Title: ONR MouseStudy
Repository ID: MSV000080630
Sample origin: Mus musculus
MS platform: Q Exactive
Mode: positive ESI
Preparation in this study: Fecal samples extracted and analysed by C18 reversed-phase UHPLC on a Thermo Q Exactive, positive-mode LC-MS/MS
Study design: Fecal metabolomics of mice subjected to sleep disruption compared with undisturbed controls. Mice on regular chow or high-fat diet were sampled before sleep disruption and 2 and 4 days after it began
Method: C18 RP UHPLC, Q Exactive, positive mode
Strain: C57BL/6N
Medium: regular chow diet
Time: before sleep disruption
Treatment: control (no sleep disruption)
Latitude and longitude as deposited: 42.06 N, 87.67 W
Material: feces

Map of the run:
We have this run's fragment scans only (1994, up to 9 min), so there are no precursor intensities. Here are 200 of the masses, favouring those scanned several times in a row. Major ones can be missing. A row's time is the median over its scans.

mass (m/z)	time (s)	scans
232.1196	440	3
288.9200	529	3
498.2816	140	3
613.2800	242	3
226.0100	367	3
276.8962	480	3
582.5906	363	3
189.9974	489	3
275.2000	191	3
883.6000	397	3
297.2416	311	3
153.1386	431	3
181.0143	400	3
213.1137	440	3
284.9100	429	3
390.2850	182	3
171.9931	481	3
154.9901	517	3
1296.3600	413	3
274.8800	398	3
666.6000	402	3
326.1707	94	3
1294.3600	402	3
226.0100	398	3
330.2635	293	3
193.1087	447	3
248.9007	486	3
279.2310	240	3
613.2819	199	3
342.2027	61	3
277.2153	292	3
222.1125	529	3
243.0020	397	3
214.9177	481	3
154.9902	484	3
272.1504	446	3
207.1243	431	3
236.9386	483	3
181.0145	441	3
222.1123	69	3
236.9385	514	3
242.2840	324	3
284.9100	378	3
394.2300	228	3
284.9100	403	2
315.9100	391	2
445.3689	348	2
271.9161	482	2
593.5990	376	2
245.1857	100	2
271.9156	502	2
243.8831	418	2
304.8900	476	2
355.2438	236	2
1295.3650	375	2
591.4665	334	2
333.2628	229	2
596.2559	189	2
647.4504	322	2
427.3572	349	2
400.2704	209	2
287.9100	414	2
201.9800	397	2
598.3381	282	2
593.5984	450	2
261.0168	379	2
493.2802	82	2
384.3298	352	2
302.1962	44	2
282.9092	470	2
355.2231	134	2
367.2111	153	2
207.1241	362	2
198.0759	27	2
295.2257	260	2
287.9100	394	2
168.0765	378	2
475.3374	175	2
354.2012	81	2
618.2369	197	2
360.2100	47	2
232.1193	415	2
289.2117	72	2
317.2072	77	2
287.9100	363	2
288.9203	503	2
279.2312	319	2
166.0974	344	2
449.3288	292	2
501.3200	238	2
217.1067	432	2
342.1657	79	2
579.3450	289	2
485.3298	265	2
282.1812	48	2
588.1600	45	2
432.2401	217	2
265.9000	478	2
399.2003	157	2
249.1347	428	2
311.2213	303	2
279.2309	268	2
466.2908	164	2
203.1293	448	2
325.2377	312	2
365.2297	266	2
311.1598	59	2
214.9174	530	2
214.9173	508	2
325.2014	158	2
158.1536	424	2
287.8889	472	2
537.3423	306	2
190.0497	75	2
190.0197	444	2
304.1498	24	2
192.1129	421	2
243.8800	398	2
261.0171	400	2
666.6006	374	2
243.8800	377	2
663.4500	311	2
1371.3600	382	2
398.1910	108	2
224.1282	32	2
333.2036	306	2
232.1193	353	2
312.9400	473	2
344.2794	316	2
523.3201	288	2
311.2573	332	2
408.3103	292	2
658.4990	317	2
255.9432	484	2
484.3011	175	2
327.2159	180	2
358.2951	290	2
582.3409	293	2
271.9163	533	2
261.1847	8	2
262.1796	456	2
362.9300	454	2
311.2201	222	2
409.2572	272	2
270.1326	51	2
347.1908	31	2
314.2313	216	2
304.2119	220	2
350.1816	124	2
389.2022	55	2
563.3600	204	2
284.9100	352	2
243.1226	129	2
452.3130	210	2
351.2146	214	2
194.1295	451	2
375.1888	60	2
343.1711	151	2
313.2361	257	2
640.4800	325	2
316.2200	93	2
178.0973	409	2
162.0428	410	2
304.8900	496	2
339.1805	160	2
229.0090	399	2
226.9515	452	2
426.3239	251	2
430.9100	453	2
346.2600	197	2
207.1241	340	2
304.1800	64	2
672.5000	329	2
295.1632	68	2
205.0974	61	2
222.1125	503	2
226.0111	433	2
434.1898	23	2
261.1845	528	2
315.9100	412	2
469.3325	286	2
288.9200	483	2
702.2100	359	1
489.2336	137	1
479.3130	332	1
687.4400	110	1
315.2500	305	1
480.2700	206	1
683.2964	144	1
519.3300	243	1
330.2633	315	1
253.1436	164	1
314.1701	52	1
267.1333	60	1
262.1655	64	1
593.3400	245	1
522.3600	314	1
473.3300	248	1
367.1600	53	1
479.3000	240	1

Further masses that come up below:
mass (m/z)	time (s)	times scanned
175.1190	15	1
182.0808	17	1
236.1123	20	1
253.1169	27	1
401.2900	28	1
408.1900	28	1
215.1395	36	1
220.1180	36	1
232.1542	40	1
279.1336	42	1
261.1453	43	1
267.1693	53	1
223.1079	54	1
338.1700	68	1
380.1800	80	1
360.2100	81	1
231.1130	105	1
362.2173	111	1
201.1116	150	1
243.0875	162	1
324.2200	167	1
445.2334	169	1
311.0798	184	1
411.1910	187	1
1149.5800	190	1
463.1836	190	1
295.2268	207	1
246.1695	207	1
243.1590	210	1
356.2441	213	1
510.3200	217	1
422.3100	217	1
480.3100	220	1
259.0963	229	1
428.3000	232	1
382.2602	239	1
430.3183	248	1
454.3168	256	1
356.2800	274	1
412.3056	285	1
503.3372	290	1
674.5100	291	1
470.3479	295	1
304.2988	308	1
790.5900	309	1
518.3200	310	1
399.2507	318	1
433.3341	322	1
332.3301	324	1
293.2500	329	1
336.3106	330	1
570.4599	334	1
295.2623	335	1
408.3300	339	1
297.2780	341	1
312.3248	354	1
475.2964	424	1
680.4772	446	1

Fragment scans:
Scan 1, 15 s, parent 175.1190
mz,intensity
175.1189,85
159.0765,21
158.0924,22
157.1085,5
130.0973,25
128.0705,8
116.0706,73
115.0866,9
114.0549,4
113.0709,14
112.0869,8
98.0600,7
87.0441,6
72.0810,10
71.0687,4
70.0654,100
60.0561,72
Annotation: Neutral formula C6H14N4O2 ([M+H]+); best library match Arginine, SMILES N=C(N)NCCCC(N)C(=O)O. Compound class: Organic acids and derivatives / Carboxylic acids and derivatives.
Annotated peaks: m/z 70.0654 C4H8N+; m/z 72.0810 C4H10N+; m/z 98.0600 C5H8NO+ loss of CH7N3O; m/z 112.0869 C5H10N3+ loss of CH5NO2; m/z 113.0709 C5H9N2O+ loss of CH6N2O; m/z 115.0866 C5H11N2O+ loss of CH4N2O; m/z 116.0706 C5H10NO2+ (*CCCC(N)C(=O)O); m/z 130.0973 C5H12N3O+ loss of CH3NO; m/z 157.1085 C6H13N4O+ loss of H2O; m/z 158.0924 C6H12N3O2+ loss of NH3; m/z 175.1189 C6H15N4O2+ (precursor)

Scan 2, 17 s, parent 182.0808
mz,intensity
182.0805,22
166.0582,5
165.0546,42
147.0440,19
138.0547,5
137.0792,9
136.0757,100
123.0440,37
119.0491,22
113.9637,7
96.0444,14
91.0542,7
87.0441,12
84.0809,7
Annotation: Formula C9H11NO3, ion [M+H]+. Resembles Tyrosine (NC(Cc1ccc(O)cc1)C(=O)O) but not peak for peak; possibly an isomer. (Organic acids and derivatives / Carboxylic acids and derivatives).
Annotated peaks: m/z 91.0542 C7H7+ loss of C2H5NO3; m/z 119.0491 C8H7O+ loss of CH5NO2; m/z 123.0440 C7H7O2+ loss of C2H5NO; m/z 136.0757 C8H10NO+ loss of CH2O2; m/z 147.0440 C9H7O2+ loss of H2O + NH3; m/z 165.0546 C9H9O3+ loss of NH3; m/z 182.0805 C9H12NO3+ (precursor)

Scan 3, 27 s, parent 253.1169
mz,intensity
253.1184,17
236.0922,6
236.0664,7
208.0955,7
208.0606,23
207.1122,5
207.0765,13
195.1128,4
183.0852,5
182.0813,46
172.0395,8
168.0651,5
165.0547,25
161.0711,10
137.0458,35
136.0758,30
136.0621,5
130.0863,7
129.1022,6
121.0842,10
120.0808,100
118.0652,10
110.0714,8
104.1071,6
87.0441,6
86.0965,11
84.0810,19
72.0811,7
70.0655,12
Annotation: Tentatively H-Phe-Ser-OH, NC(Cc1ccccc1)C(=O)NC(CO)C(=O)O or a related isomer (C12H16N2O4, [M+H]+). Estimated probability 0.52. Likely class: Carboxylic acids and derivatives.
Annotated peaks: m/z 70.0655 C4H8N+; m/z 72.0811 C4H10N+; m/z 84.0810 C5H10N+; m/z 86.0965 C5H12N+; m/z 87.0441 C4H7O2+; m/z 118.0652 C8H8N+; m/z 120.0808 C8H10N+; m/z 129.1022 C6H13N2O+; m/z 130.0863 C6H12NO2+; m/z 136.0758 C8H10NO+; m/z 161.0711 C9H9N2O+ loss of C3H8O3; m/z 165.0547 C9H9O3+ loss of C3H8N2O; m/z 168.0651 C8H10NO3+ loss of C4H7NO; m/z 172.0395 C10H6NO2+; m/z 182.0813 C9H12NO3+ loss of C3H5NO; m/z 195.1128 C10H15N2O2+ loss of C2H2O2; m/z 207.0765 C10H11N2O3+ loss of C2H6O; m/z 207.1122 C11H15N2O2+ loss of CH2O2; m/z 208.0606 C10H10NO4+ loss of C2H7N; m/z 208.0955 C11H14NO3+ loss of CH3NO; m/z 236.0922 C12H14NO4+ loss of NH3; m/z 253.1184 C12H17N2O4+ (precursor)
Chance of each structure for C12H16N2O4 [M+H]+: 0.40 H-Phe-Ser-OH, NC(Cc1ccccc1)C(=O)NC(CO)C(=O)O; 0.07 CC(N)C(=O)NC(Cc1ccc(O)cc1)C(=O)O; 0.53 other

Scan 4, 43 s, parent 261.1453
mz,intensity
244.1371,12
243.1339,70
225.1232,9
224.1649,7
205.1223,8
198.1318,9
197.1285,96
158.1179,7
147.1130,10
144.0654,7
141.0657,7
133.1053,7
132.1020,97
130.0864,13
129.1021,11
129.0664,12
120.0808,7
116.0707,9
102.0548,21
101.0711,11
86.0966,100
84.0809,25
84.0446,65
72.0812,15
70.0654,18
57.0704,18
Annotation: Tentatively Glu-Leu, CC(C)CC(NC(=O)C(N)CCC(=O)O)C(=O)O or a related isomer (C11H20N2O5, [M+H]+). Estimated probability 0.52.
Annotated peaks: m/z 57.0704 C4H9+; m/z 70.0654 C4H8N+; m/z 72.0812 C4H10N+; m/z 84.0446 C4H6NO+; m/z 84.0809 C5H10N+; m/z 86.0966 C5H12N+; m/z 101.0711 C4H9N2O+; m/z 102.0548 C4H8NO2+; m/z 116.0707 C5H10NO2+; m/z 120.0808 C8H10N+; m/z 129.0664 C5H9N2O2+; m/z 129.1021 C6H13N2O+; m/z 130.0864 C6H12NO2+; m/z 132.1020 C6H14NO2+; m/z 141.0657 C6H9N2O2+; m/z 144.0654 C6H10NO3+; m/z 147.1130 C6H15N2O2+; m/z 158.1179 C8H16NO2+; m/z 197.1285 C10H17N2O2+ loss of CH2O2 + H2O; m/z 225.1232 C11H17N2O3+ loss of 2 H2O; m/z 243.1339 C11H19N2O4+ loss of H2O
Chance of each structure for C11H20N2O5 [M+H]+: 0.41 Glu-Leu, CC(C)CC(NC(=O)C(N)CCC(=O)O)C(=O)O; 0.59 other

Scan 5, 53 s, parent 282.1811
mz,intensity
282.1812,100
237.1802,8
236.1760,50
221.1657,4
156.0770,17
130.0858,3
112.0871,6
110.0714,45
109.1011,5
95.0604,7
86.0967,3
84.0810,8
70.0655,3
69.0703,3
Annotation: Likely 3-(1H-imidazol-5-yl)-2-(octanoylamino)propanoic acid, CCCCCCCC(=O)NC(Cc1cnc[nH]1)C(=O)O or a close isomer (C14H23N3O3, [M+H]+). Estimated probability 0.78. Likely class: Carboxylic acids and derivatives.
Annotated peaks: m/z 69.0703 C5H9+; m/z 70.0655 C4H8N+; m/z 84.0810 C5H10N+; m/z 86.0967 C5H12N+; m/z 95.0604 C5H7N2+; m/z 109.1011 C8H13+; m/z 110.0714 C5H8N3+; m/z 112.0871 C5H10N3+; m/z 130.0858 C6H12NO2+; m/z 156.0770 C6H10N3O2+; m/z 221.1657 C13H21N2O+ loss of CH3NO2; m/z 236.1760 C13H22N3O+ loss of CH2O2; m/z 282.1812 C14H24N3O3+ (precursor)
Chance of each structure for C14H23N3O3 [M+H]+: 0.21 3-(1H-imidazol-5-yl)-2-(octanoylamino)propanoic acid, CCCCCCCC(=O)NC(Cc1cnc[nH]1)C(=O)O; 0.79 other

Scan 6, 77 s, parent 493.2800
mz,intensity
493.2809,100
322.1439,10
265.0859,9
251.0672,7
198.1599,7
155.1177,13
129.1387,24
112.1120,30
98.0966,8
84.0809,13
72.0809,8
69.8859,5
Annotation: Tentatively O=C1C2c3cc(ccc3OC2c2ccc(O)cc2)C2CC(O)=NCCCN1CCCCNCCCN2 or a related isomer (C28H36N4O4, [M+H]+). Estimated probability 0.52. Likely class: 2-arylbenzofuran flavonoids.
Annotated peaks: m/z 72.0809 C4H10N+; m/z 84.0809 C5H10N+; m/z 98.0966 C6H12N+; m/z 112.1120 C7H14N+; m/z 129.1387 C7H17N2+; m/z 155.1177 C8H15N2O+; m/z 198.1599 C10H20N3O+; m/z 251.0672 C14H9N3O2+•; m/z 265.0859 C17H13O3+; m/z 322.1439 C20H20NO3+; m/z 493.2809 C28H37N4O4+ (precursor)
Chance of each structure for C28H36N4O4 [M+H]+: 0.36 O=C1C2c3cc(ccc3OC2c2ccc(O)cc2)C2CC(O)=NCCCN1CCCCNCCCN2; 0.12 O=C1CC2NCCCNCCCCN(CCCN1)C(=O)C1c3c(cccc32)OC1c1ccc(O)cc1; 0.09 O=C1CC2NCCCNCCCCN(CCCN1)C(=O)C=Cc1ccc(O)c(c1)Oc1ccc2cc1; 0.06 O=C1CC2NCCCCNCCCN(CCCN1)C(=O)C1c3cc2ccc3OC1c1ccc(O)cc1; 0.37 other

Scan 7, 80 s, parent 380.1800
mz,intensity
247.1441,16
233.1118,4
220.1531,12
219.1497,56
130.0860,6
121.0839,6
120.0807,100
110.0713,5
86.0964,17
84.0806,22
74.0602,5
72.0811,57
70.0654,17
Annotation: Tentatively Val-Phe-Asp, CC(C)C(N)C(=O)NC(Cc1ccccc1)C(=O)NC(CC(=O)O)C(=O)O or a related isomer (C18H25N3O6, [M+H]+). Estimated probability 0.63. Likely class: Polypeptides.
Annotated peaks: m/z 70.0654 C4H8N+; m/z 72.0811 C4H10N+; m/z 74.0602 C3H8NO+; m/z 84.0806 C5H10N+; m/z 86.0964 C5H12N+; m/z 110.0713 C5H8N3+; m/z 120.0807 C8H10N+; m/z 130.0860 C6H12NO2+; m/z 219.1497 C13H19N2O+; m/z 233.1118 C9H17N2O5+; m/z 247.1441 C14H19N2O2+

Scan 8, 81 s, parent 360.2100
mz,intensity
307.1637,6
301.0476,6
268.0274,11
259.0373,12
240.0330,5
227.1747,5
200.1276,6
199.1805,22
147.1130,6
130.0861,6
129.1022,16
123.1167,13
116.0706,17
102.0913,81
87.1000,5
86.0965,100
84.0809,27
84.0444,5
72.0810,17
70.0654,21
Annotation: Tentatively Leu-Ile-Asp, CCC(C)C(NC(=O)C(N)CC(C)C)C(=O)NC(CC(=O)O)C(=O)O or a related isomer (C16H29N3O6, [M+H]+). Estimated probability 0.50.
Annotated peaks: m/z 70.0654 C4H8N+; m/z 72.0810 C4H10N+; m/z 84.0444 C4H6NO+; m/z 84.0809 C5H10N+; m/z 86.0965 C5H12N+; m/z 102.0913 C5H12NO+; m/z 116.0706 C5H10NO2+; m/z 123.1167 C9H15+; m/z 129.1022 C6H13N2O+; m/z 130.0861 C6H12NO2+; m/z 147.1130 C6H15N2O2+; m/z 199.1805 C11H23N2O+; m/z 200.1276 C10H18NO3+; m/z 227.1747 C12H23N2O2+; m/z 307.1637 C16H23N2O4+ loss of 2 H2O + NH3

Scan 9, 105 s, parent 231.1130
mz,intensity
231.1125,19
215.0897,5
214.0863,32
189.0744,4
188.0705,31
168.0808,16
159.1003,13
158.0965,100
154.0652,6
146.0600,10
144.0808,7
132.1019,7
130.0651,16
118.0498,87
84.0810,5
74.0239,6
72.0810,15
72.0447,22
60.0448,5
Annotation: Tentatively Tetrahydroharman-3-carboxylic acid, CC1NC(C(=O)O)Cc2c1[nH]c1ccccc21 (C13H14N2O2, [M+H]+). Estimated probability 0.53. Likely class: Harmala alkaloids.
Annotated peaks: m/z 60.0448 C2H6NO+; m/z 72.0447 C3H6NO+; m/z 72.0810 C4H10N+; m/z 74.0239 C2H4NO2+; m/z 84.0810 C5H10N+; m/z 130.0651 C9H8N+; m/z 144.0808 C10H10N+ loss of C3H5NO2; m/z 146.0600 C9H8NO+ loss of C4H7NO; m/z 154.0652 C11H8N+ loss of C2H7NO2; m/z 158.0965 C11H12N+ loss of C2H3NO2; m/z 168.0808 C12H10N+ loss of CH5NO2; m/z 188.0705 C11H10NO2+ loss of C2H5N; m/z 214.0863 C13H12NO2+ loss of NH3; m/z 231.1125 C13H15N2O2+ (precursor)
Chance of each structure for C13H14N2O2 [M+H]+: 0.53 Tetrahydroharman-3-carboxylic acid, CC1NC(C(=O)O)Cc2c1[nH]c1ccccc21; 0.47 other

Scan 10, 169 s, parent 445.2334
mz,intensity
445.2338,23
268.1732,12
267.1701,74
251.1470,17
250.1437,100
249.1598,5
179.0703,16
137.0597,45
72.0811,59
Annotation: Tentatively JBIR-94, COc1cc(CCC(=O)NCCCCNC(=O)CCc2ccc(O)c(OC)c2)ccc1O (C24H32N2O6, [M+H]+). Estimated probability 0.70. Likely class: Phenols.
Annotated peaks: m/z 72.0811 C4H10N+; m/z 137.0597 C8H9O2+; m/z 179.0703 C10H11O3+; m/z 249.1598 C14H21N2O2+; m/z 250.1437 C14H20NO3+; m/z 267.1701 C14H23N2O3+; m/z 445.2338 C24H33N2O6+ (precursor)
Chance of each structure for C24H32N2O6 [M+H]+: 0.70 JBIR-94, COc1cc(CCC(=O)NCCCCNC(=O)CCc2ccc(O)c(OC)c2)ccc1O; 0.30 other

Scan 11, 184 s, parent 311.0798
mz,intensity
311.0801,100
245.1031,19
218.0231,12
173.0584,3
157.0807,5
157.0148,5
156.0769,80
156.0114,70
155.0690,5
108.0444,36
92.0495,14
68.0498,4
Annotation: Level 2: Sulfadimethoxine | C12H14N4O4S | [M+H]+ | n1c(OC)cc(NS(=O)(=O)c2ccc(N)cc2)nc1OC The isomer Sulfadoxine (COc1ncnc(NS(=O)(=O)c2ccc(N)cc2)c1OC) fits about as well. Class: Benzene and substituted derivatives.
Annotated peaks: m/z 92.0495 C6H6N+; m/z 108.0444 C6H6NO+; m/z 156.0114 C6H6NO2S+; m/z 156.0769 C6H10N3O2+; m/z 218.0231 C6H8N3O4S+ loss of C6H7N; m/z 245.1031 C12H13N4O2+ loss of H2O2S; m/z 311.0801 C12H15N4O4S+ (precursor)

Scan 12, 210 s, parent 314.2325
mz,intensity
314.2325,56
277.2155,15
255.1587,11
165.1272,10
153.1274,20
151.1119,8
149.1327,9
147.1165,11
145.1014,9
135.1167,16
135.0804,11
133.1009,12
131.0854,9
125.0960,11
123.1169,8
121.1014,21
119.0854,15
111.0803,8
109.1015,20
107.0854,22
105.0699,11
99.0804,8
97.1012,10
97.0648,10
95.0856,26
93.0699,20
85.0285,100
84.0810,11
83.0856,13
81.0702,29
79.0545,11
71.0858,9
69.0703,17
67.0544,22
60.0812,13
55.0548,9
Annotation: CAR 10:1, C17H31NO4, [M+H]+; acylcarnitine by its class-specific fragments. The chain is known only by its carbons and double bonds.
Annotated peaks: m/z 55.0548 C4H7+; m/z 60.0812 C3H10N+; m/z 67.0544 C5H7+; m/z 69.0703 C5H9+; m/z 71.0858 C5H11+; m/z 79.0545 C6H7+; m/z 81.0702 C6H9+; m/z 83.0856 C6H11+; m/z 84.0810 C5H10N+; m/z 85.0285 C4H5O2+; m/z 93.0699 C7H9+; m/z 95.0856 C7H11+; m/z 97.0648 C6H9O+; m/z 97.1012 C7H13+; m/z 99.0804 C6H11O+; m/z 105.0699 C8H9+; m/z 107.0854 C8H11+; m/z 109.1015 C8H13+; m/z 111.0803 C7H11O+; m/z 119.0854 C9H11+; m/z 123.1169 C9H15+; m/z 125.0960 C8H13O+; m/z 131.0854 C10H11+; m/z 135.0804 C9H11O+; m/z 135.1167 C10H15+; m/z 145.1014 C11H13+; m/z 147.1165 C11H15+; m/z 149.1327 C11H17+; m/z 151.1119 C10H15O+; m/z 153.1274 C10H17O+; m/z 165.1272 C11H17O+; m/z 255.1587 C14H23O4+ loss of C3H9N; m/z 314.2325 C17H32NO4+ (precursor)

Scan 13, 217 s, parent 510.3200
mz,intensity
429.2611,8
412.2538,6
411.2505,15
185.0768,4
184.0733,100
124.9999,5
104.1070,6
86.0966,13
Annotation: A weak lead: LPC 16:1;O, C24H48NO8P, [M+H]+. This scan alone may not settle the call. Estimated probability 0.84.
Annotated peaks: m/z 86.0966 C5H12N+; m/z 104.1070 C5H14NO+; m/z 124.9999 C2H6O4P+; m/z 184.0733 C5H15NO4P+; m/z 411.2505 C19H40O7P+ loss of C5H9NO; m/z 429.2611 C19H42O8P+ loss of C5H7N

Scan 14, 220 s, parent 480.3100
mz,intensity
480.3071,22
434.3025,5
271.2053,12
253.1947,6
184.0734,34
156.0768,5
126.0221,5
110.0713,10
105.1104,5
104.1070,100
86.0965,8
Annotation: Level 3: LPC 15:1 | C23H46NO7P | [M+H]+.
Annotated peaks: m/z 86.0965 C5H12N+; m/z 104.1070 C5H14NO+; m/z 184.0734 C5H15NO4P+; m/z 434.3025 C22H45NO5P+ loss of CH2O2; m/z 480.3071 C23H47NO7P+ (precursor)

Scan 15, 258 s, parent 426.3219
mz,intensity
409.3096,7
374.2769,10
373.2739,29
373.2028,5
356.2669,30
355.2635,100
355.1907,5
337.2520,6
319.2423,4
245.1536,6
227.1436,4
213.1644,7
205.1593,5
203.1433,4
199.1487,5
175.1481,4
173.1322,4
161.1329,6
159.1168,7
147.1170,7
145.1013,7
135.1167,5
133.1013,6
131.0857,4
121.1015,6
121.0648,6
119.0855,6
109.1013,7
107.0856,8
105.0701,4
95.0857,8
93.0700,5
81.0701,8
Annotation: Level 3: C24H40O5 | [M+NH4]+ | cholic acid or isomer | CC(CCC(=O)O)C1CCC2C3C(O)CC4CC(O)CCC4(C)C3CC(O)C12C.
Annotated peaks: m/z 81.0701 C6H9+; m/z 93.0700 C7H9+; m/z 95.0857 C7H11+; m/z 105.0701 C8H9+; m/z 107.0856 C8H11+; m/z 119.0855 C9H11+; m/z 131.0857 C10H11+; m/z 135.1167 C10H15+; m/z 145.1013 C11H13+; m/z 147.1170 C11H15+; m/z 159.1168 C12H15+; m/z 161.1329 C12H17+; m/z 173.1322 C13H17+; m/z 199.1487 C15H19+; m/z 213.1644 C16H21+; m/z 227.1436 C16H19O+; m/z 337.2520 C24H33O+; m/z 355.2635 C24H35O2+; m/z 373.2739 C24H37O3+ loss of 2 H2O + NH3

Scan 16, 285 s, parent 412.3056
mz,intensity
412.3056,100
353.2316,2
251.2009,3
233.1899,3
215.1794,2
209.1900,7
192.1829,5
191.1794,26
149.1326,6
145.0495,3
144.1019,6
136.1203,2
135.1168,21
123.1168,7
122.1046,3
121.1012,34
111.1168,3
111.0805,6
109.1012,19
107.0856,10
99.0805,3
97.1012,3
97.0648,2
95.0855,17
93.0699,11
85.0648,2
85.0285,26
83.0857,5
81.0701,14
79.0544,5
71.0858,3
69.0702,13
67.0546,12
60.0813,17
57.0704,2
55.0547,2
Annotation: Level 3: CAR 16:2;O | C23H41NO5 | [M+H]+.
Annotated peaks: m/z 55.0547 C4H7+; m/z 57.0704 C4H9+; m/z 60.0813 C3H10N+; m/z 67.0546 C5H7+; m/z 69.0702 C5H9+; m/z 71.0858 C5H11+; m/z 79.0544 C6H7+; m/z 81.0701 C6H9+; m/z 83.0857 C6H11+; m/z 85.0285 C4H5O2+; m/z 85.0648 C5H9O+; m/z 93.0699 C7H9+; m/z 95.0855 C7H11+; m/z 97.0648 C6H9O+; m/z 97.1012 C7H13+; m/z 99.0805 C6H11O+; m/z 107.0856 C8H11+; m/z 109.1012 C8H13+; m/z 111.0805 C7H11O+; m/z 111.1168 C8H15+; m/z 123.1168 C9H15+; m/z 135.1168 C10H15+; m/z 144.1019 C7H14NO2+; m/z 145.0495 C6H9O4+; m/z 149.1326 C11H17+; m/z 191.1794 C14H23+; m/z 209.1900 C14H25O+; m/z 215.1794 C16H23+; m/z 233.1899 C16H25O+; m/z 251.2009 C16H27O2+; m/z 353.2316 C20H33O5+ loss of C3H9N; m/z 412.3056 C23H42NO5+ (precursor)

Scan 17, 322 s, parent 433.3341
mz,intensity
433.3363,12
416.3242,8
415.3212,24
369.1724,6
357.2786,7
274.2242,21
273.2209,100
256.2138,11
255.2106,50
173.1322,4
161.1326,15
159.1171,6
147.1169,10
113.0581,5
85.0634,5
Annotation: Tentatively Barbourgenin, CC1C2C(CC3C4CCC5CC(O)CCC5(C)C4CCC32C)OC12CCC(CO)CO2 or a related isomer (C27H44O4, [M+H]+). Estimated probability 0.50.
Annotated peaks: m/z 147.1169 C11H15+; m/z 159.1171 C12H15+; m/z 161.1326 C12H17+; m/z 173.1322 C13H17+; m/z 255.2106 C19H27+; m/z 273.2209 C19H29O+; m/z 357.2786 C24H37O2+ loss of C3H8O2; m/z 415.3212 C27H43O3+ loss of H2O; m/z 433.3363 C27H45O4+ (precursor)

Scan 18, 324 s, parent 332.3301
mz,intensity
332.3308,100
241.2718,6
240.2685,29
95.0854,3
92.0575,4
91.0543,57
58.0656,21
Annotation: Likely Benzyl-dimethyl-tetradecylammonium, CCCCCCCCCCCCCC[N+](C)(C)Cc1ccccc1 or a close isomer (C23H42N, [M]+). Estimated probability 0.82.
Annotated peaks: m/z 58.0656 C3H8N+; m/z 91.0543 C7H7+; m/z 95.0854 C7H11+; m/z 240.2685 C16H34N+ loss of C7H8; m/z 332.3308 C23H42N+ (precursor)

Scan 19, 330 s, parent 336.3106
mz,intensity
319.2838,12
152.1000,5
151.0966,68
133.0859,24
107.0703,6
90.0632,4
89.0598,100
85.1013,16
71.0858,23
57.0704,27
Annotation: Likely Triethylene Glycol Monododecyl Ether, CCCCCCCCCCCCOCCOCCOCCO or a close isomer (C18H38O4, [M+NH4]+). Estimated probability 0.79. Likely class: Organooxygen compounds.
Annotated peaks: m/z 57.0704 C4H9+; m/z 71.0858 C5H11+; m/z 85.1013 C6H13+; m/z 107.0703 C4H11O3+; m/z 151.0966 C6H15O4+; m/z 319.2838 C18H39O4+ loss of NH3

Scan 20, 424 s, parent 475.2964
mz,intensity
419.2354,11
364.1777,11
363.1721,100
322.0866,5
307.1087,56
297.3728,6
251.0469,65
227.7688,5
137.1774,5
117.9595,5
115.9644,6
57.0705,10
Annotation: Tentatively bis(2,4-ditert-butylphenyl) hydrogen phosphate, CC(C)(C)c1ccc(OP(=O)(O)Oc2ccc(C(C)(C)C)cc2C(C)(C)C)c(C(C)(C)C)c1 (C28H43O4P, [M+H]+). Estimated probability 0.58.
Annotated peaks: m/z 57.0705 C4H9+; m/z 251.0469 C12H12O4P+; m/z 307.1087 C16H20O4P+; m/z 363.1721 C20H28O4P+; m/z 419.2354 C24H36O4P+ loss of C4H8
Chance of each structure for C28H43O4P [M+H]+: 0.58 bis(2,4-ditert-butylphenyl) hydrogen phosphate, CC(C)(C)c1ccc(OP(=O)(O)Oc2ccc(C(C)(C)C)cc2C(C)(C)C)c(C(C)(C)C)c1; 0.42 other

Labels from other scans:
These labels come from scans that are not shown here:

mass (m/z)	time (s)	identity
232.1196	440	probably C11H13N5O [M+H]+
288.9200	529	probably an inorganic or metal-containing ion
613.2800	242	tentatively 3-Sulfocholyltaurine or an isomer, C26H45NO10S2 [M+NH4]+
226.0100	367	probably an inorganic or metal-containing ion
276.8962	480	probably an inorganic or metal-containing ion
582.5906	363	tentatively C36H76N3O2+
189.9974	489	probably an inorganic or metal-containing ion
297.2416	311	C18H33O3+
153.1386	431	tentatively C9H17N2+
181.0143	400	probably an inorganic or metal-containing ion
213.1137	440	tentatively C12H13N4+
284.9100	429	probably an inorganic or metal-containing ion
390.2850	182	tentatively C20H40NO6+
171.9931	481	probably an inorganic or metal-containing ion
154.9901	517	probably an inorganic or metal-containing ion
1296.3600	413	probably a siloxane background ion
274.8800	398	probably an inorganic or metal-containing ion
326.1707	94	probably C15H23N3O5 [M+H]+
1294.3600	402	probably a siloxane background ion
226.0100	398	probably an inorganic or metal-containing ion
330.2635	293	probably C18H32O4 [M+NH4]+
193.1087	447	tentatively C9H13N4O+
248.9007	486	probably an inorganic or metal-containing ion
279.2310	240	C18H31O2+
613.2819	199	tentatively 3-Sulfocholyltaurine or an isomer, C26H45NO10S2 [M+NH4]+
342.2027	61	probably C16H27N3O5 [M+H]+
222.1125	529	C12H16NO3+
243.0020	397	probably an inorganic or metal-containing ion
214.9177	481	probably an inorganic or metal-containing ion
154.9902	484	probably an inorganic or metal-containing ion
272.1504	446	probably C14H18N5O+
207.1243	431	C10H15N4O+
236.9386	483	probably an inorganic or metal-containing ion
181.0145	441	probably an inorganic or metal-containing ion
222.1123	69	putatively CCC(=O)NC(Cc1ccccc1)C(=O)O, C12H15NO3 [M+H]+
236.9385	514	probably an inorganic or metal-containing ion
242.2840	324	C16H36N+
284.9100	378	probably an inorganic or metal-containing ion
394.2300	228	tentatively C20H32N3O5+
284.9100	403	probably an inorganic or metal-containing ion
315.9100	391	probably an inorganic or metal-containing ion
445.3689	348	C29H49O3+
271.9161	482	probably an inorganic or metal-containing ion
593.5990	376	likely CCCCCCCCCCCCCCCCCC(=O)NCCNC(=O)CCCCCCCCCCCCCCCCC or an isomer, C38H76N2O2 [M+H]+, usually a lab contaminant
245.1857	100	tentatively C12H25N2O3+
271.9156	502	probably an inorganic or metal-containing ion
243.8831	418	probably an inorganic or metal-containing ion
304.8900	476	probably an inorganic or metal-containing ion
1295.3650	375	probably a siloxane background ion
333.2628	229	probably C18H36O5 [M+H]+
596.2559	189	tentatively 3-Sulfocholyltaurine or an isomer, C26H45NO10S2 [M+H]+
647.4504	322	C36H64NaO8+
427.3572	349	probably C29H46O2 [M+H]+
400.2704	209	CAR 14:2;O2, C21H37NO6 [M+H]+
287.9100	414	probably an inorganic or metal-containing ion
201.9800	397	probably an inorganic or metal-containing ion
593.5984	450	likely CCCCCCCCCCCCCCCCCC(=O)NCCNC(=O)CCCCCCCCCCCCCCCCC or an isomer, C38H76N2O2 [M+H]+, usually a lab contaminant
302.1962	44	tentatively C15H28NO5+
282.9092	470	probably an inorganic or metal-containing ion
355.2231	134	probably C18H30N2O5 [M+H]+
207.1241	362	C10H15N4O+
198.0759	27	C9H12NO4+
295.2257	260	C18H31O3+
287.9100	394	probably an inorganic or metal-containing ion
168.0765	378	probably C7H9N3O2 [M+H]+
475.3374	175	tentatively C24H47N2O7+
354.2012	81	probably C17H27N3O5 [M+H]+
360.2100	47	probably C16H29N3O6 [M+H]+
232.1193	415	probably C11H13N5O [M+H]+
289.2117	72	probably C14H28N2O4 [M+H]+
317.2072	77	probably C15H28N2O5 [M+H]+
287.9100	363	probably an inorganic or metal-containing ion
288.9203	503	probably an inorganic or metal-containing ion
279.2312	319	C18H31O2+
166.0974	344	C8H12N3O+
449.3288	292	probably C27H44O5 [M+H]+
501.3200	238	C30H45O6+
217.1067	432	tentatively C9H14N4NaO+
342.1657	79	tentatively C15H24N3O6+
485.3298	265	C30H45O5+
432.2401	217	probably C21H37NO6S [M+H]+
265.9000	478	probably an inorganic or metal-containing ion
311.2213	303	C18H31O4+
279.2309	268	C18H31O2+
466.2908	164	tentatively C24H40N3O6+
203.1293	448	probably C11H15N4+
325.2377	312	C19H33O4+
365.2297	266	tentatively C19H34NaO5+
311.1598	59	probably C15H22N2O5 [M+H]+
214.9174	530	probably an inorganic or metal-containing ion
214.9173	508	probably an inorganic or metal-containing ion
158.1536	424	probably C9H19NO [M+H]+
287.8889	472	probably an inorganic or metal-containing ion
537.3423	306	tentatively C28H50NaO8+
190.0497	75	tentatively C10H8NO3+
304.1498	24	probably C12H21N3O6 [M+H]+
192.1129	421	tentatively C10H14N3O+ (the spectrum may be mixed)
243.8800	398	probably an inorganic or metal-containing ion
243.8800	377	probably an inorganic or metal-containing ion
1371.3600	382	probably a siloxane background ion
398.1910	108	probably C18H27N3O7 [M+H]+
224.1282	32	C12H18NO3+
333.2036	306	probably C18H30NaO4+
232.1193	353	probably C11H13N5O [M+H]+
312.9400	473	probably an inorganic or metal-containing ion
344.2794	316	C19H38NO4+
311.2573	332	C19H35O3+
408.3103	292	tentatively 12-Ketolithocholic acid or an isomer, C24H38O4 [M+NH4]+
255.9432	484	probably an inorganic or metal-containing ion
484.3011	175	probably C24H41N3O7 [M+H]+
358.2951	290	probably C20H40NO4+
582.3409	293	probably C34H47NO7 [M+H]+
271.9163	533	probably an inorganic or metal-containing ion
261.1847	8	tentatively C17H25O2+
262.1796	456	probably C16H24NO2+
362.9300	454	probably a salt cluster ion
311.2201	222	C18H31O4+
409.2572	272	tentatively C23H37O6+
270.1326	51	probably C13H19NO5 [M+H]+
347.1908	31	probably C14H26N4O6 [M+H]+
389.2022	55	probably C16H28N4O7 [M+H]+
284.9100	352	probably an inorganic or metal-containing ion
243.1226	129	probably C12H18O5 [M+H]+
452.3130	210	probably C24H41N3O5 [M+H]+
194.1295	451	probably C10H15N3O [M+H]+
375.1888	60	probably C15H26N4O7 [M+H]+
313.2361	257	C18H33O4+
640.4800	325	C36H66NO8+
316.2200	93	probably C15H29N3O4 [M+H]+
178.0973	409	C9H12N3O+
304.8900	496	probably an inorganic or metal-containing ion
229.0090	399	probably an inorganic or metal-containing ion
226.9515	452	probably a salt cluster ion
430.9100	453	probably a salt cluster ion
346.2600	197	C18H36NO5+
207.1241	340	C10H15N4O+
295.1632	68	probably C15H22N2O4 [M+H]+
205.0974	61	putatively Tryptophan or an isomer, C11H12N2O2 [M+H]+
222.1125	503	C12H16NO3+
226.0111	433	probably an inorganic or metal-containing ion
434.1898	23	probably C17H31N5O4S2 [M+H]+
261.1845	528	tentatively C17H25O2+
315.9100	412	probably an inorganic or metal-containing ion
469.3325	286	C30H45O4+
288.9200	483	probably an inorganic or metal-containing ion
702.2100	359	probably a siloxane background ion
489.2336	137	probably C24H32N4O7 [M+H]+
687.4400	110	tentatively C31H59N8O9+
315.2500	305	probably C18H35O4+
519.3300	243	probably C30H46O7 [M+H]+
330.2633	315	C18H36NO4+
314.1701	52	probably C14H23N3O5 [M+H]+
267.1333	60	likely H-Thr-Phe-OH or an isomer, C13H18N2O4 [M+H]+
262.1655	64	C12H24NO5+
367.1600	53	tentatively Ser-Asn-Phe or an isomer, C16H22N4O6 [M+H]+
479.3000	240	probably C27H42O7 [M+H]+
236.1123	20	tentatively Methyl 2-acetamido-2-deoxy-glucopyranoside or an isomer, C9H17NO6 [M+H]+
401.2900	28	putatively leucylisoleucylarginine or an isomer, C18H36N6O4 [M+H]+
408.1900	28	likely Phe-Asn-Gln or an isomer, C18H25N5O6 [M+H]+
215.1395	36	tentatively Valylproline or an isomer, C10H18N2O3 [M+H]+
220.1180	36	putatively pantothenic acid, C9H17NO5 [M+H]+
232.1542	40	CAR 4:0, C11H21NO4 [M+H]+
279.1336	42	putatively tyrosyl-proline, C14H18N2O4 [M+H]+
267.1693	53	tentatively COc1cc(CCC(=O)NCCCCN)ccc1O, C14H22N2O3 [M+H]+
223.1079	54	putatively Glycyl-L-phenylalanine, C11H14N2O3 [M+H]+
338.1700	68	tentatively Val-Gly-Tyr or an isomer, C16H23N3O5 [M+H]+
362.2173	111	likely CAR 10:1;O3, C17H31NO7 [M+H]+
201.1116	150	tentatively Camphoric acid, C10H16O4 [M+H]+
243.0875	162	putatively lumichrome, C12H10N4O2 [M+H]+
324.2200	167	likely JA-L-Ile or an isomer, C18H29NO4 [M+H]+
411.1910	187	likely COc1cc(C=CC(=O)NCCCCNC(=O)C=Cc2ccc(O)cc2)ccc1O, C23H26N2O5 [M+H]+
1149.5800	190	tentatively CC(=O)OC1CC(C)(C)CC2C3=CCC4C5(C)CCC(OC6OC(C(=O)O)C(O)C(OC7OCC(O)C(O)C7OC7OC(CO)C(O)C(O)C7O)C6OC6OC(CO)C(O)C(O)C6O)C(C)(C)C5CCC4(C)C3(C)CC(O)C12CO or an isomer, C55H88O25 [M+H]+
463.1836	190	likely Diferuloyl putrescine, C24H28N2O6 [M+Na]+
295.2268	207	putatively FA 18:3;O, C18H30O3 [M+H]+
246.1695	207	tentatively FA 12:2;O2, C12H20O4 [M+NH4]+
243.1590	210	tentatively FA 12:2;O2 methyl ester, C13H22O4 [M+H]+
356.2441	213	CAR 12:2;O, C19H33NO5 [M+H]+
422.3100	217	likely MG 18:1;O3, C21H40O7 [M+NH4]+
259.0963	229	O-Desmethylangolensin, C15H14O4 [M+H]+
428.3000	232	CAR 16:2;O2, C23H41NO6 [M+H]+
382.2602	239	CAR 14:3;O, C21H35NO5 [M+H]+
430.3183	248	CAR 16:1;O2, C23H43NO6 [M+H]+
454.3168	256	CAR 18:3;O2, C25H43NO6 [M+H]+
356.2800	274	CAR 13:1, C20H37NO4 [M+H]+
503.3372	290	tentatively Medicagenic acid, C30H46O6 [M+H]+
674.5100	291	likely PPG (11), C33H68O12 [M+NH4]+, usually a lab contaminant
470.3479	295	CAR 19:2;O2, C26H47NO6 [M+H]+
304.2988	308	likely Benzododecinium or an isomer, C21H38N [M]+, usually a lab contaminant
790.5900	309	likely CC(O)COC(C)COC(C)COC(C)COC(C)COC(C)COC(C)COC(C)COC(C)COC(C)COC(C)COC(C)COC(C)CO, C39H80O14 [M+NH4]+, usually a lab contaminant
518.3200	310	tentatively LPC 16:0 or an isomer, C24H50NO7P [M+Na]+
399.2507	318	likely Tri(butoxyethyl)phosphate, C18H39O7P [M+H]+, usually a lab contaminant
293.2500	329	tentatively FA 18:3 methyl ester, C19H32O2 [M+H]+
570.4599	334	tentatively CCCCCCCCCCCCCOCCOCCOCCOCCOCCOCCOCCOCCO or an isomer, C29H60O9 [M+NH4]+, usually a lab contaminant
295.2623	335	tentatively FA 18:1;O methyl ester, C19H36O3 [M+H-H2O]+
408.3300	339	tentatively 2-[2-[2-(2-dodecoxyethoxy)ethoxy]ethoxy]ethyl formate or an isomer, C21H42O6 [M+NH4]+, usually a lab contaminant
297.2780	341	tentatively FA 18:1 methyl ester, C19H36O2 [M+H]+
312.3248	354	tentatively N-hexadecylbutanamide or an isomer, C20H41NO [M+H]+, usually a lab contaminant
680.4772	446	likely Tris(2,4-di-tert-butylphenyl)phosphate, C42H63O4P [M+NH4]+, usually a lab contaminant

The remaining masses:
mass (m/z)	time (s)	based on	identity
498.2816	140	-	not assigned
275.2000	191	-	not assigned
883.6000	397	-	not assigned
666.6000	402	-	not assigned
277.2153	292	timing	probably [M+H-2H2O]+ of the molecule that gives 330.2635 (C18H32O4)
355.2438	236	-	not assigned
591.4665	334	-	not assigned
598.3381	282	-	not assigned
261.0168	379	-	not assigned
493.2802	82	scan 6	tentatively O=C1C2c3cc(ccc3OC2c2ccc(O)cc2)C2CC(O)=NCCCN1CCCCNCCCN2 or an isomer, C28H36N4O4 [M+H]+
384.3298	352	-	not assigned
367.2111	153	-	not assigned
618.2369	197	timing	probably [M+Na]+ of the molecule that gives 613.2819 (tentatively 3-Sulfocholyltaurine or an isomer)
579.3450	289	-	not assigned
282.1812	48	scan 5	likely 3-(1H-imidazol-5-yl)-2-(octanoylamino)propanoic acid or an isomer, C14H23N3O3 [M+H]+
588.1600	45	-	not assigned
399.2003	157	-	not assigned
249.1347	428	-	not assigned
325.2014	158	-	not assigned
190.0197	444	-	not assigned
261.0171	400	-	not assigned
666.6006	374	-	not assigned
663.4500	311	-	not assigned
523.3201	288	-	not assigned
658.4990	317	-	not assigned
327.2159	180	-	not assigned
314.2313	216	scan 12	CAR 10:1, C17H31NO4 [M+H]+
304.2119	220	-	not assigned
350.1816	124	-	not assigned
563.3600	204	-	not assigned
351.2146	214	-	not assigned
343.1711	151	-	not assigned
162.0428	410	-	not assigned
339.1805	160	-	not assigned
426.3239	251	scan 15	tentatively cholic acid or an isomer, C24H40O5 [M+NH4]+
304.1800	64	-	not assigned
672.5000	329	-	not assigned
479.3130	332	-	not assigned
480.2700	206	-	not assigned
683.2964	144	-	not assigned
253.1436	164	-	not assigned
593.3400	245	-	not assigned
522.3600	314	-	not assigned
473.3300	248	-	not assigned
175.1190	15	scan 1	putatively Arginine, C6H14N4O2 [M+H]+
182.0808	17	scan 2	tentatively Tyrosine or an isomer, C9H11NO3 [M+H]+
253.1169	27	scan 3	tentatively H-Phe-Ser-OH or an isomer, C12H16N2O4 [M+H]+
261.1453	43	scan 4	tentatively Glu-Leu or an isomer, C11H20N2O5 [M+H]+
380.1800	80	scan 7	tentatively Val-Phe-Asp or an isomer, C18H25N3O6 [M+H]+
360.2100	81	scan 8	tentatively Leu-Ile-Asp or an isomer, C16H29N3O6 [M+H]+
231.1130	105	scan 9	tentatively Tetrahydroharman-3-carboxylic acid, C13H14N2O2 [M+H]+
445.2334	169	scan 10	tentatively JBIR-94, C24H32N2O6 [M+H]+
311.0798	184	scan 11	putatively Sulfadimethoxine or an isomer, C12H14N4O4S [M+H]+, often an added standard
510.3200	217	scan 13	tentatively LPC 16:1;O, C24H48NO8P [M+H]+
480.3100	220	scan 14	LPC 15:1, C23H46NO7P [M+H]+
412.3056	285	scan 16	CAR 16:2;O, C23H41NO5 [M+H]+
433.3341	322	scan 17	tentatively Barbourgenin or an isomer, C27H44O4 [M+H]+
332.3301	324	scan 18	likely Benzyl-dimethyl-tetradecylammonium or an isomer, C23H42N [M]+, usually a lab contaminant
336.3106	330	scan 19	likely Triethylene Glycol Monododecyl Ether or an isomer, C18H38O4 [M+NH4]+, usually a lab contaminant
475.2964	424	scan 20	tentatively bis(2,4-ditert-butylphenyl) hydrogen phosphate, C28H43O4P [M+H]+, usually a lab contaminant

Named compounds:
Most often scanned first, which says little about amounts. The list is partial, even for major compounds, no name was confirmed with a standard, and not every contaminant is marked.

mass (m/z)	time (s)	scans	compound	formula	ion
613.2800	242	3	tentatively 3-Sulfocholyltaurine or an isomer	C26H45NO10S2	[M+NH4]+
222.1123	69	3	putatively CCC(=O)NC(Cc1ccccc1)C(=O)O	C12H15NO3	[M+H]+
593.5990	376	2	likely CCCCCCCCCCCCCCCCCC(=O)NCCNC(=O)CCCCCCCCCCCCCCCCC or an isomer, usually a lab contaminant	C38H76N2O2	[M+H]+
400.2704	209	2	CAR 14:2;O2	C21H37NO6	[M+H]+
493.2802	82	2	tentatively O=C1C2c3cc(ccc3OC2c2ccc(O)cc2)C2CC(O)=NCCCN1CCCCNCCCN2 or an isomer	C28H36N4O4	[M+H]+
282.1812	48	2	likely 3-(1H-imidazol-5-yl)-2-(octanoylamino)propanoic acid or an isomer	C14H23N3O3	[M+H]+
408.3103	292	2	tentatively 12-Ketolithocholic acid or an isomer	C24H38O4	[M+NH4]+
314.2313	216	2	CAR 10:1	C17H31NO4	[M+H]+
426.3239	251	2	tentatively cholic acid or an isomer	C24H40O5	[M+NH4]+
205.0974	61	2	putatively Tryptophan or an isomer	C11H12N2O2	[M+H]+
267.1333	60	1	likely H-Thr-Phe-OH or an isomer	C13H18N2O4	[M+H]+
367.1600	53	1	tentatively Ser-Asn-Phe or an isomer	C16H22N4O6	[M+H]+
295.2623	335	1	tentatively FA 18:1;O methyl ester	C19H36O3	[M+H-H2O]+
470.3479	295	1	CAR 19:2;O2	C26H47NO6	[M+H]+
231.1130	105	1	tentatively Tetrahydroharman-3-carboxylic acid	C13H14N2O2	[M+H]+
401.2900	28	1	putatively leucylisoleucylarginine or an isomer	C18H36N6O4	[M+H]+
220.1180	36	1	putatively pantothenic acid	C9H17NO5	[M+H]+
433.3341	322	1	tentatively Barbourgenin or an isomer	C27H44O4	[M+H]+
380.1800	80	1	tentatively Val-Phe-Asp or an isomer	C18H25N3O6	[M+H]+
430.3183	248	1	CAR 16:1;O2	C23H43NO6	[M+H]+
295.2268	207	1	putatively FA 18:3;O	C18H30O3	[M+H]+
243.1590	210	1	tentatively FA 12:2;O2 methyl ester	C13H22O4	[M+H]+
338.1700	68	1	tentatively Val-Gly-Tyr or an isomer	C16H23N3O5	[M+H]+
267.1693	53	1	tentatively COc1cc(CCC(=O)NCCCCN)ccc1O	C14H22N2O3	[M+H]+
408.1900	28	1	likely Phe-Asn-Gln or an isomer	C18H25N5O6	[M+H]+
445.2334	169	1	tentatively JBIR-94	C24H32N2O6	[M+H]+
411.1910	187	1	likely COc1cc(C=CC(=O)NCCCCNC(=O)C=Cc2ccc(O)cc2)ccc1O	C23H26N2O5	[M+H]+
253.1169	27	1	tentatively H-Phe-Ser-OH or an isomer	C12H16N2O4	[M+H]+
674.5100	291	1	likely PPG (11), usually a lab contaminant	C33H68O12	[M+NH4]+
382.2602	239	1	CAR 14:3;O	C21H35NO5	[M+H]+
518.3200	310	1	tentatively LPC 16:0 or an isomer	C24H50NO7P	[M+Na]+
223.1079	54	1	putatively Glycyl-L-phenylalanine	C11H14N2O3	[M+H]+
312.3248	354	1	tentatively N-hexadecylbutanamide or an isomer, usually a lab contaminant	C20H41NO	[M+H]+
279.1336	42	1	putatively tyrosyl-proline	C14H18N2O4	[M+H]+
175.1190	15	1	putatively Arginine	C6H14N4O2	[M+H]+
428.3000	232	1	CAR 16:2;O2	C23H41NO6	[M+H]+
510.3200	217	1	tentatively LPC 16:1;O	C24H48NO8P	[M+H]+
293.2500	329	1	tentatively FA 18:3 methyl ester	C19H32O2	[M+H]+
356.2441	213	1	CAR 12:2;O	C19H33NO5	[M+H]+
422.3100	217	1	likely MG 18:1;O3	C21H40O7	[M+NH4]+
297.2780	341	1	tentatively FA 18:1 methyl ester	C19H36O2	[M+H]+
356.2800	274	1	CAR 13:1	C20H37NO4	[M+H]+
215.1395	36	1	tentatively Valylproline or an isomer	C10H18N2O3	[M+H]+
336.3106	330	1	likely Triethylene Glycol Monododecyl Ether or an isomer, usually a lab contaminant	C18H38O4	[M+NH4]+
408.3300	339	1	tentatively 2-[2-[2-(2-dodecoxyethoxy)ethoxy]ethoxy]ethyl formate or an isomer, usually a lab contaminant	C21H42O6	[M+NH4]+
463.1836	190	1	likely Diferuloyl putrescine	C24H28N2O6	[M+Na]+
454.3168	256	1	CAR 18:3;O2	C25H43NO6	[M+H]+
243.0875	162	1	putatively lumichrome	C12H10N4O2	[M+H]+
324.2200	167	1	likely JA-L-Ile or an isomer	C18H29NO4	[M+H]+
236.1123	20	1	tentatively Methyl 2-acetamido-2-deoxy-glucopyranoside or an isomer	C9H17NO6	[M+H]+
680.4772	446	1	likely Tris(2,4-di-tert-butylphenyl)phosphate, usually a lab contaminant	C42H63O4P	[M+NH4]+
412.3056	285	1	CAR 16:2;O	C23H41NO5	[M+H]+
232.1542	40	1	CAR 4:0	C11H21NO4	[M+H]+
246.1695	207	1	tentatively FA 12:2;O2	C12H20O4	[M+NH4]+
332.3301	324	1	likely Benzyl-dimethyl-tetradecylammonium or an isomer, usually a lab contaminant	C23H42N	[M]+
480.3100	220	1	LPC 15:1	C23H46NO7P	[M+H]+
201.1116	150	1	tentatively Camphoric acid	C10H16O4	[M+H]+
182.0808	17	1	tentatively Tyrosine or an isomer	C9H11NO3	[M+H]+
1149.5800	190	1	tentatively CC(=O)OC1CC(C)(C)CC2C3=CCC4C5(C)CCC(OC6OC(C(=O)O)C(O)C(OC7OCC(O)C(O)C7OC7OC(CO)C(O)C(O)C7O)C6OC6OC(CO)C(O)C(O)C6O)C(C)(C)C5CCC4(C)C3(C)CC(O)C12CO or an isomer	C55H88O25	[M+H]+
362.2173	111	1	likely CAR 10:1;O3	C17H31NO7	[M+H]+
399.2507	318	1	likely Tri(butoxyethyl)phosphate, usually a lab contaminant	C18H39O7P	[M+H]+
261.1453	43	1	tentatively Glu-Leu or an isomer	C11H20N2O5	[M+H]+
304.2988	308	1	likely Benzododecinium or an isomer, usually a lab contaminant	C21H38N	[M]+
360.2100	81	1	tentatively Leu-Ile-Asp or an isomer	C16H29N3O6	[M+H]+
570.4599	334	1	tentatively CCCCCCCCCCCCCOCCOCCOCCOCCOCCOCCOCCOCCO or an isomer, usually a lab contaminant	C29H60O9	[M+NH4]+
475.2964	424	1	tentatively bis(2,4-ditert-butylphenyl) hydrogen phosphate, usually a lab contaminant	C28H43O4P	[M+H]+
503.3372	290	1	tentatively Medicagenic acid	C30H46O6	[M+H]+
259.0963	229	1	O-Desmethylangolensin	C15H14O4	[M+H]+
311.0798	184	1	putatively Sulfadimethoxine or an isomer, often an added standard	C12H14N4O4S	[M+H]+
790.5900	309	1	likely CC(O)COC(C)COC(C)COC(C)COC(C)COC(C)COC(C)COC(C)COC(C)COC(C)COC(C)COC(C)COC(C)CO, usually a lab contaminant	C39H80O14	[M+NH4]+